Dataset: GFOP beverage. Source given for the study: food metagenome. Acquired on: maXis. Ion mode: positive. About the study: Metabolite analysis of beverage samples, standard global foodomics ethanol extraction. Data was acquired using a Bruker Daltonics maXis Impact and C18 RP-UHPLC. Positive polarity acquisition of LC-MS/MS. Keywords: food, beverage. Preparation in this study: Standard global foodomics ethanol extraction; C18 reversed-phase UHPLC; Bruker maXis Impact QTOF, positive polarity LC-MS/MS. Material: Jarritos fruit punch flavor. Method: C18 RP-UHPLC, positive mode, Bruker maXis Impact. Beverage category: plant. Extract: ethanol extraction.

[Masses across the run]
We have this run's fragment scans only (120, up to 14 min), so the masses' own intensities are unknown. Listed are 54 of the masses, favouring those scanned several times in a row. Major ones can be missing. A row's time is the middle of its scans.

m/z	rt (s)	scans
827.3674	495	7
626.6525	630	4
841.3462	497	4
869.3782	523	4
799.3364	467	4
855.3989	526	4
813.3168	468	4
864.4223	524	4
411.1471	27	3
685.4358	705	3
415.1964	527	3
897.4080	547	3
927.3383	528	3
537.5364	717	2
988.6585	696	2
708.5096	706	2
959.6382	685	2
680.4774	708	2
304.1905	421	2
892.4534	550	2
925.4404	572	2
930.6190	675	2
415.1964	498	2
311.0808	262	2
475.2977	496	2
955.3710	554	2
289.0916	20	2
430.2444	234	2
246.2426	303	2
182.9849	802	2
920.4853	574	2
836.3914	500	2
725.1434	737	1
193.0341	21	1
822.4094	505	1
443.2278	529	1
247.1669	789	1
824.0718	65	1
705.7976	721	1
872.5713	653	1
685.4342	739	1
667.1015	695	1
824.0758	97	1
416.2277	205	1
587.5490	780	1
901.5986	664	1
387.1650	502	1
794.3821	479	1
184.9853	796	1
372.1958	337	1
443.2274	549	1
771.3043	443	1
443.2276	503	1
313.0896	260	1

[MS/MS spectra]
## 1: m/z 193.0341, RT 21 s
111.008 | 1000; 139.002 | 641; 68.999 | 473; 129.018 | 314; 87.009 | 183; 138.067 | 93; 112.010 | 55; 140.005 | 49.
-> Level 2: Citric acid | C6H8O7 | [M+H]+ | O=C(O)CC(O)(CC(=O)O)C(=O)O No standard was run, so an isomer is possible.
Peak assignments: 129.018 C5H5O4+ | 111.008 C5H3O3+

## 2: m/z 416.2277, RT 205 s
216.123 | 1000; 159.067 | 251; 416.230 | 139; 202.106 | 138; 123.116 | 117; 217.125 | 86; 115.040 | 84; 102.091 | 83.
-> Likely formula C20H33NO8 ([M+H]+, ion C20H34NO8+). Confidence 0.98.
Peak assignments: 416.230 precursor | 216.123 C10H18NO4+ | 159.067 C10H9NO+• | 123.116 C9H15+ | 115.040 C5H7O3+ | 102.091 C5H12NO+
Possible structures for C20H33NO8 [M+H]+ (probability): COC(=O)CCC(=O)OCCN1C(C)(C)CC(OC(=O)CCC(=O)O)CC1(C)C (in silico), p=0.17 | other, p=0.83

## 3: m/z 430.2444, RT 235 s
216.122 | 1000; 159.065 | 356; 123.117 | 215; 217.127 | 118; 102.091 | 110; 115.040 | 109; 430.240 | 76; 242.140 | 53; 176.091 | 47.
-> Likely COC(=O)CCC(=O)OCCN1C(C)(C)CC(OC(=O)CCC(=O)OC)CC1(C)C (C21H35NO8, [M+H]+). Confidence 0.78.
Peak assignments: 430.240 precursor | 242.140 C12H20NO4+ | 216.122 C10H18NO4+ | 176.091 C7H14NO4+ | 159.065 C7H11O4+ from *CCOC(=O)CCC(=O)OC | 123.117 C9H15+ | 115.040 C5H7O3+ from *C(=O)CCC(=O)OC | 102.091 C5H12NO+
Possible structures for C21H35NO8 [M+H]+ (probability): COC(=O)CCC(=O)OCCN1C(C)(C)CC(OC(=O)CCC(=O)OC)CC1(C)C, p=0.78 | other, p=0.22

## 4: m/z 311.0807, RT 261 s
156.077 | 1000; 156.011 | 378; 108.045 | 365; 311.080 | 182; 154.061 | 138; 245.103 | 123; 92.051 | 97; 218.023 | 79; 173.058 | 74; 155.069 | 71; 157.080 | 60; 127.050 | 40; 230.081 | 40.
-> Likely Sulfadimethoxine, COc1cc(NS(=O)(=O)c2ccc(N)cc2)nc(OC)n1 (C12H14N4O4S, [M+H]+). Confidence 0.79.
Peak assignments: 311.080 precursor | 245.103 C12H13N4O2+ | 218.023 C6H8N3O4S+ from *S(=O)(=O)Nc1cc(OC)nc(OC)n1 | 156.077 C6H10N3O2+ from *Nc1cc(OC)nc(OC)n1 | 156.011 C6H6NO2S+ from *S(=O)(=O)c1ccc(N)cc1 | 154.061 C6H8N3O2+ from *Nc1cc(OC)nc(OC)n1 | 127.050 C5H7N2O2+ | 108.045 C6H6NO+ | 92.051 C6H6N+ from *c1ccc(N)cc1
Possible structures for C12H14N4O4S [M+H]+ (probability): Sulfadimethoxine, COc1cc(NS(=O)(=O)c2ccc(N)cc2)nc(OC)n1, p=0.79 | sulphamoprine, COc1cc(OC)nc(NS(=O)(=O)c2ccc(N)cc2)n1, p=0.09 | Sulfadoxine, COc1ncnc(NS(=O)(=O)c2ccc(N)cc2)c1OC, p=0.05 | other, p=0.07

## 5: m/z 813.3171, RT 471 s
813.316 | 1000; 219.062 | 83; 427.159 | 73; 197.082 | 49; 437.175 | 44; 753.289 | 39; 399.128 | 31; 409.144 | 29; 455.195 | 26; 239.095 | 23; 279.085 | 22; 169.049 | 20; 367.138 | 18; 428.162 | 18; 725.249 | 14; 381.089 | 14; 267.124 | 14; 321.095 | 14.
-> Likely formula C36H54O19 ([M+Na]+, ion C36H54NaO19+). Confidence 0.91.
Peak assignments: 813.316 precursor | 753.289 C34H50NaO17+ | 455.195 C22H31O10+ | 267.124 C14H19O5+ | 219.062 C10H12NaO4+ | 197.082 C10H13O4+ | 169.049 C8H9O4+

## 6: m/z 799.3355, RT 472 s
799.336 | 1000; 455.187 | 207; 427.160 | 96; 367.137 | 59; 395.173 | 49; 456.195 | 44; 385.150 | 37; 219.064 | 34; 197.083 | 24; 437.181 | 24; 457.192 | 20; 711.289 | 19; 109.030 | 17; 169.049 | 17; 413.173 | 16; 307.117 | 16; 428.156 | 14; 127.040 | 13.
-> Tentatively CC(=O)OCC1OC(OC2(COC(C)=O)OC(COC(=O)C(C)C)C(OC(=O)C(C)C)C2OC(=O)C(C)C)C(O)C(OC(=O)C(C)C)C1OC(=O)C(C)C or a related isomer (C36H56O18, [M+Na]+). Confidence 0.51.
Peak assignments: 799.336 precursor | 711.289 C34H47O16+ | 456.195 C20H33NaO10+• | 455.187 C20H32NaO10+ | 169.049 C8H9O4+ | 127.040 C6H7O3+

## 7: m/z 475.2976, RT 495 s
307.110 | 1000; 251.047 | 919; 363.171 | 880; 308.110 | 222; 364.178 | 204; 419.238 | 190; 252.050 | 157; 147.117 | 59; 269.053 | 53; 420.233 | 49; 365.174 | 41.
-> Likely formula C28H43O4P ([M+H]+, ion C28H44O4P+). Confidence 0.90. Class: Organic phosphoric acids and derivatives.
Peak assignments: 419.238 C24H36O4P+ | 363.171 C20H28O4P+ | 307.110 C16H20O4P+ | 251.047 C12H12O4P+ | 147.117 C11H15+

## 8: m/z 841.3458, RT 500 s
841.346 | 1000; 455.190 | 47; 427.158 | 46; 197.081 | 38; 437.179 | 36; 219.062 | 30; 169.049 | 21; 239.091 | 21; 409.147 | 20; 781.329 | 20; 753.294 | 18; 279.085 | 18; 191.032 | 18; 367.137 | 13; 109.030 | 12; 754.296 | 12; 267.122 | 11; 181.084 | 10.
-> Likely formula C38H58O19 ([M+Na]+, ion C38H58NaO19+). Confidence 0.98. Class: Organooxygen compounds.
Peak assignments: 841.346 precursor | 219.062 C10H12NaO4+ | 197.081 C10H13O4+ | 191.032 C8H8NaO4+ | 181.084 C8H14NaO3+ | 169.049 C8H9O4+

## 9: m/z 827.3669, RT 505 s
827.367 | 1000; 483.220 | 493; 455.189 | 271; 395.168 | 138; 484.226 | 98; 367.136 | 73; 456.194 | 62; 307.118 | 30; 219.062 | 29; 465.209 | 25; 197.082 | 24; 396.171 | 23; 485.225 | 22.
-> Likely formula C38H60O18 ([M+Na]+, ion C38H60NaO18+). Confidence 0.99. Class: Organooxygen compounds.
Peak assignments: 827.367 precursor | 307.118 C16H19O6+ | 219.062 C10H12NaO4+ | 197.082 C10H13O4+
Possible structures for C38H60O18 [M+Na]+ (probability): CCCC(=O)OCC1OC(COC(=O)CCC)(OC2OC(CO)C(OC(=O)CCC)C(OC(=O)CCC)C2OC(=O)CCC)C(OC(C)=O)C1OC(=O)CCC, p=0.12 | CC(=O)OCC1OC(OC2(CO)OC(COC(=O)C(C)C)C(OC(=O)C(C)C)C2OC(=O)C(C)C)C(OC(=O)C(C)C)C(OC(=O)C(C)C)C1OC(=O)C(C)C (in silico), p=0.03 | other, p=0.85

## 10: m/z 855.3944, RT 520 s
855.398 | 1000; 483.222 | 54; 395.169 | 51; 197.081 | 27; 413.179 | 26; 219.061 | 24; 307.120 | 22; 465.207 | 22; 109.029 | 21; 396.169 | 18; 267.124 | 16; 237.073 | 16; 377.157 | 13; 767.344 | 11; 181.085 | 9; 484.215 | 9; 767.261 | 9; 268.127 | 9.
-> Likely formula C40H64O18 ([M+Na]+, ion C40H64NaO18+). Confidence 0.98.
Peak assignments: 855.398 precursor | 377.157 C18H26NaO7+ | 307.120 C16H19O6+ | 267.124 C14H19O5+ | 237.073 C10H14NaO5+ | 197.081 C10H13O4+ | 181.085 C8H14NaO3+ | 109.029 C6H5O2+
Possible structures for C40H64O18 [M+Na]+ (probability): CC(C)C(=O)OCC1OC(COC(=O)C(C)C)(OC2OC(CO)C(OC(=O)C(C)C)C(OC(=O)C(C)C)C2OC(=O)C(C)C)C(OC(=O)C(C)C)C1OC(=O)C(C)C, p=0.18 | CC(C)C(=O)OCC1OC(OC2(COC(=O)C(C)C)OC(COC(=O)C(C)C)C(OC(=O)C(C)C)C2OC(=O)C(C)C)C(OC(=O)C(C)C)C(O)C1OC(=O)C(C)C, p=0.11 | CC(C)C(=O)OCC1OC(OCC2OC(O)C(OC(=O)C(C)C)C(OC(=O)C(C)C)C2OC(=O)C(C)C)C(OC(=O)C(C)C)C(OC(=O)C(C)C)C1OC(=O)C(C)C, p=0.04 | other, p=0.67

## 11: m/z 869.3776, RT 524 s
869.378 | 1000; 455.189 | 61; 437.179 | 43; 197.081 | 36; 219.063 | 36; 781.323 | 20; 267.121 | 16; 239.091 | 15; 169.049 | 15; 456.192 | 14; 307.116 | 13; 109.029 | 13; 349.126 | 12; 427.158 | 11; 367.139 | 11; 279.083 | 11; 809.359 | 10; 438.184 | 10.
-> Likely formula C40H62O19 ([M+Na]+, ion C40H62NaO19+). Confidence 0.98.
Peak assignments: 869.378 precursor | 279.083 C12H16NaO6+ | 239.091 C12H15O5+ | 219.063 C10H12NaO4+ | 197.081 C10H13O4+ | 169.049 C8H9O4+ | 109.029 C6H5O2+
Possible structures for C40H62O19 [M+Na]+ (probability): Sucrose acetate isobutyrate, CC(=O)OCC1OC(OC2(COC(C)=O)OC(COC(=O)C(C)C)C(OC(=O)C(C)C)C2OC(=O)C(C)C)C(OC(=O)C(C)C)C(OC(=O)C(C)C)C1OC(=O)C(C)C, p=0.24 | CC(=O)OCC1OC(OC2(COC(=O)C(C)C)OC(COC(C)=O)C(OC(=O)C(C)C)C2OC(=O)C(C)C)C(OC(=O)C(C)C)C(OC(=O)C(C)C)C1OC(=O)C(C)C, p=0.20 | CC(=O)OCC1(OC2OC(COC(=O)C(C)C)C(OC(=O)C(C)C)C(OC(=O)C(C)C)C2OC(C)=O)OC(COC(=O)C(C)C)C(OC(=O)C(C)C)C1OC(=O)C(C)C, p=0.08 | CCCC(=O)OCC1(OC2OC(COC(C)=O)C(OC(=O)CCC)C(OC(=O)CCC)C2OC(=O)CCC)OC(COC(C)=O)C(OC(=O)CCC)C1OC(=O)CCC, p=0.03 | other, p=0.45

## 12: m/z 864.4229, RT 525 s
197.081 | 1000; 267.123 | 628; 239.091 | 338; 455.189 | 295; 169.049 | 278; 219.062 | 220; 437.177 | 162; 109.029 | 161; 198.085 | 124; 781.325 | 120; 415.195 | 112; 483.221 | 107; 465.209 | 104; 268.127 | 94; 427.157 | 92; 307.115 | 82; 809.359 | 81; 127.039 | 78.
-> Elutes with scan 11, and together they fit one molecule, C40H62O19, as [M+Na]+ there and [M+NH4]+ here. That would make the ion C40H66NO19+.
Peak assignments: 483.221 C24H35O10+ | 455.189 C22H31O10+ | 415.195 C20H31O9+ | 267.123 C14H19O5+ | 239.091 C12H15O5+ | 197.081 C10H13O4+ | 169.049 C8H9O4+ | 127.039 C6H7O3+ | 109.029 C6H5O2+
Possible structures for C40H62O19 [M+NH4]+ (probability): Sucrose acetate isobutyrate, CC(=O)OCC1OC(OC2(COC(C)=O)OC(COC(=O)C(C)C)C(OC(=O)C(C)C)C2OC(=O)C(C)C)C(OC(=O)C(C)C)C(OC(=O)C(C)C)C1OC(=O)C(C)C, p=0.19 | CC(=O)OCC1OC(OC2(COC(=O)C(C)C)OC(COC(C)=O)C(OC(=O)C(C)C)C2OC(=O)C(C)C)C(OC(=O)C(C)C)C(OC(=O)C(C)C)C1OC(=O)C(C)C, p=0.11 | CC(=O)OCC1(OC2OC(COC(=O)C(C)C)C(OC(=O)C(C)C)C(OC(=O)C(C)C)C2OC(=O)C(C)C)OC(COC(=O)C(C)C)C(OC(=O)C(C)C)C1OC(C)=O, p=0.06 | CC(=O)OCC1(OC2OC(COC(=O)C(C)C)C(OC(=O)C(C)C)C(OC(=O)C(C)C)C2OC(C)=O)OC(COC(=O)C(C)C)C(OC(=O)C(C)C)C1OC(=O)C(C)C, p=0.06 | other, p=0.58

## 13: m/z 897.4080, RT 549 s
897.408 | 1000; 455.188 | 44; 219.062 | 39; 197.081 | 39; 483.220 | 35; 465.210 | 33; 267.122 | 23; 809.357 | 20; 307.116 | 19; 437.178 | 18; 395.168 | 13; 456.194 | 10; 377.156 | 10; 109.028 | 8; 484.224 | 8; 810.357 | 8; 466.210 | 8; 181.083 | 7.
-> Likely formula C42H66O19 ([M+Na]+, ion C42H66NaO19+). Confidence 0.88. Class: Organooxygen compounds.
Peak assignments: 897.408 precursor | 219.062 C10H12NaO4+ | 197.081 C10H13O4+ | 181.083 C8H14NaO3+ | 109.028 C6H5O2+
Possible structures for C42H66O19 [M+Na]+ (probability): CC(=O)OC1C(OC(=O)C(C)C)C(COC(=O)C(C)C)OC1(COC(=O)C(C)C)OC1OC(COC(=O)C(C)C)C(OC(=O)C(C)C)C(OC(=O)C(C)C)C1OC(=O)C(C)C, p=0.10 | CC(=O)OCC1OC(OC2OC(COC(=O)C(C)C)C(OC(=O)C(C)C)C(OC(=O)C(C)C)C2OC(=O)C(C)C)C(OC(=O)C(C)C)C(OC(=O)C(C)C)C1OC(=O)C(C)C, p=0.09 | CC(=O)OC1C(COC(=O)C(C)C)OC(OC2OC(COC(=O)C(C)C)C(OC(=O)C(C)C)C(OC(=O)C(C)C)C2OC(=O)C(C)C)C(OC(=O)C(C)C)C1OC(=O)C(C)C, p=0.08 | other, p=0.73

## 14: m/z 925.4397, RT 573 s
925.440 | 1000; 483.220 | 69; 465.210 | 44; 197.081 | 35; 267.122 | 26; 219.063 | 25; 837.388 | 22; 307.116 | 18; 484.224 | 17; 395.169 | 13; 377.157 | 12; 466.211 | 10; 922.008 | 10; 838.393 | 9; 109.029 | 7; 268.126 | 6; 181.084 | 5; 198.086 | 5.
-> Likely formula C44H70O19 ([M+Na]+, ion C44H70NaO19+). Confidence 0.83.
Peak assignments: 925.440 precursor | 219.063 C10H12NaO4+ | 197.081 C10H13O4+ | 181.084 C8H14NaO3+ | 109.029 C6H5O2+
Possible structures for C44H70O19 [M+Na]+ (probability): CC(C)C(=O)OCC1OC(OC2(COC(=O)C(C)C)OC(COC(=O)C(C)C)C(OC(=O)C(C)C)C2OC(=O)C(C)C)C(OC(=O)C(C)C)C(OC(=O)C(C)C)C1OC(=O)C(C)C, p=0.24 | CCCC(=O)OCC1OC(OC2C(COC(=O)CCC)OC(COC(=O)CCC)(OC(=O)CCC)C2OC(=O)CCC)C(OC(=O)CCC)C(OC(=O)CCC)C1OC(=O)CCC, p=0.11 | CC(C)C(=O)OCC1OC(OC2C(COC(=O)C(C)C)OC(OC(=O)C(C)C)C(OC(=O)C(C)C)C2OC(=O)C(C)C)C(OC(=O)C(C)C)C(OC(=O)C(C)C)C1OC(=O)C(C)C, p=0.08 | CC(C)C(=O)OCC1OC(OC2OC(COC(=O)C(C)C)C(OC(=O)C(C)C)C(OC(=O)C(C)C)C2OC(=O)C(C)C)C(OC(=O)C(C)C)C(OC(=O)C(C)C)C1OC(=O)C(C)C, p=0.07 | CCCC(=O)OCC1OC(OC2(COC(=O)CCC)OC(COC(=O)CCC)C(OC(=O)CCC)C2OC(=O)CCC)C(OC(=O)CCC)C(OC(=O)CCC)C1OC(=O)CCC, p=0.07 | other, p=0.43

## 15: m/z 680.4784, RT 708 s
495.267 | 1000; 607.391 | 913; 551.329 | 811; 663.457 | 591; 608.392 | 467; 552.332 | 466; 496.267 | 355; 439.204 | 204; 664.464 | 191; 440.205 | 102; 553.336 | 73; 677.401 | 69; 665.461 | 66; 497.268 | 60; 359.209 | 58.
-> Likely Tris(2,4-di-tert-butylphenyl)phosphate, CC(C)(C)c1ccc(OP(=O)(Oc2ccc(C(C)(C)C)cc2C(C)(C)C)Oc2ccc(C(C)(C)C)cc2C(C)(C)C)c(C(C)(C)C)c1 (C42H63O4P, [M+NH4]+). Confidence 0.80. Class: Organic phosphoric acids and derivatives.
Peak assignments: 664.464 C42H65O4P+• | 663.457 C42H64O4P+ | 607.391 C38H56O4P+ | 551.329 C34H48O4P+ | 495.267 C30H40O4P+ | 439.204 C26H32O4P+
Possible structures for C42H63O4P [M+NH4]+ (probability): Tris(2,4-di-tert-butylphenyl)phosphate, CC(C)(C)c1ccc(OP(=O)(Oc2ccc(C(C)(C)C)cc2C(C)(C)C)Oc2ccc(C(C)(C)C)cc2C(C)(C)C)c(C(C)(C)C)c1, p=0.80 | other, p=0.20

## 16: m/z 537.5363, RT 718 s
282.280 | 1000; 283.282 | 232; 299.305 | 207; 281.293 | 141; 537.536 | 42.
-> Tentatively N-[2-(hexadecanoylamino)ethyl]hexadecanamide, CCCCCCCCCCCCCCCC(=O)NCCNC(=O)CCCCCCCCCCCCCCC or a related isomer (C34H68N2O2, [M+H]+). Confidence 0.68.
Peak assignments: 537.536 precursor | 299.305 C18H39N2O+ | 282.280 C18H36NO+ | 281.293 C18H37N2+

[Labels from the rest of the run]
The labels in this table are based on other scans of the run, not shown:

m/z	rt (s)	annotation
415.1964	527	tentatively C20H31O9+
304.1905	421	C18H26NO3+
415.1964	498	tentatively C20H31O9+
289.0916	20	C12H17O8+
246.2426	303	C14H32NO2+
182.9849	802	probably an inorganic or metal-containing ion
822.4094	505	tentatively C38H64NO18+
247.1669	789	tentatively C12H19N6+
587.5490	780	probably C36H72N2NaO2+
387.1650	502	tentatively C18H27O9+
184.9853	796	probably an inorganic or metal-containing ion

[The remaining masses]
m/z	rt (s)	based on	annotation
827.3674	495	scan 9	probably C38H60O18 [M+Na]+
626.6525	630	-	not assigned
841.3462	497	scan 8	probably C38H58O19 [M+Na]+
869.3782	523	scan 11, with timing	probably [M+Na]+ of the molecule that gives 864.4223 (C40H62O19)
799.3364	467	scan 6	tentatively CC(=O)OCC1OC(OC2(COC(C)=O)OC(COC(=O)C(C)C)C(OC(=O)C(C)C)C2OC(=O)C(C)C)C(O)C(OC(=O)C(C)C)C1OC(=O)C(C)C or an isomer, C36H56O18 [M+Na]+
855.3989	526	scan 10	probably C40H64O18 [M+Na]+
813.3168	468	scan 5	probably C36H54O19 [M+Na]+
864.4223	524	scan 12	probably C40H62O19 [M+NH4]+
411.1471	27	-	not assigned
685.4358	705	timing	probably [M+Na]+ of the molecule that gives 680.4774 (likely Tris(2,4-di-tert-butylphenyl)phosphate), usually a lab contaminant
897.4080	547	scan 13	probably C42H66O19 [M+Na]+
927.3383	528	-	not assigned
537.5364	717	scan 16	tentatively N-[2-(hexadecanoylamino)ethyl]hexadecanamide or an isomer, C34H68N2O2 [M+H]+, usually a lab contaminant
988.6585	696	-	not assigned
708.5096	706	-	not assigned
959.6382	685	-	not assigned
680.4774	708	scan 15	likely Tris(2,4-di-tert-butylphenyl)phosphate, C42H63O4P [M+NH4]+, usually a lab contaminant
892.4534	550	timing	probably [M+NH4]+ of the molecule that gives 897.4080 (C42H66O19)
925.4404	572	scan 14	probably C44H70O19 [M+Na]+
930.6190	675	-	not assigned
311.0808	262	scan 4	likely Sulfadimethoxine, C12H14N4O4S [M+H]+, often an added standard
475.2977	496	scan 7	probably C28H43O4P [M+H]+
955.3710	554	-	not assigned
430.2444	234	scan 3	likely COC(=O)CCC(=O)OCCN1C(C)(C)CC(OC(=O)CCC(=O)OC)CC1(C)C, C21H35NO8 [M+H]+, usually a lab contaminant
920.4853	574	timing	probably [M+NH4]+ of the molecule that gives 925.4404 (C44H70O19)
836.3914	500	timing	probably [M+NH4]+ of the molecule that gives 841.3462 (C38H58O19)
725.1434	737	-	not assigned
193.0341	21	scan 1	putatively Citric acid, C6H8O7 [M+H]+
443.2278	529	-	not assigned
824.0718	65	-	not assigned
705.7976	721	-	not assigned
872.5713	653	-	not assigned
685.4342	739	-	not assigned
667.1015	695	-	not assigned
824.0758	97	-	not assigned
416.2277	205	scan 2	probably C20H33NO8 [M+H]+
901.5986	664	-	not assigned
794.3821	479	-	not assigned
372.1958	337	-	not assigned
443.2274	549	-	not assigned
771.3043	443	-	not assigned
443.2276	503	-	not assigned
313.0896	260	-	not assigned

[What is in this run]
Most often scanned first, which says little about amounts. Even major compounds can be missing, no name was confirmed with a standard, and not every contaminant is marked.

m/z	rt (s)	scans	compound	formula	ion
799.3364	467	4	tentatively CC(=O)OCC1OC(OC2(COC(C)=O)OC(COC(=O)C(C)C)C(OC(=O)C(C)C)C2OC(=O)C(C)C)C(O)C(OC(=O)C(C)C)C1OC(=O)C(C)C or an isomer	C36H56O18	[M+Na]+
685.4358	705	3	likely Tris(2,4-di-tert-butylphenyl)phosphate, usually a lab contaminant	C42H63O4P	probably [M+Na]+
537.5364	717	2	tentatively N-[2-(hexadecanoylamino)ethyl]hexadecanamide or an isomer, usually a lab contaminant	C34H68N2O2	[M+H]+
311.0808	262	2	likely Sulfadimethoxine, often an added standard	C12H14N4O4S	[M+H]+
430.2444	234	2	likely COC(=O)CCC(=O)OCCN1C(C)(C)CC(OC(=O)CCC(=O)OC)CC1(C)C, usually a lab contaminant	C21H35NO8	[M+H]+
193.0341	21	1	putatively Citric acid	C6H8O7	[M+H]+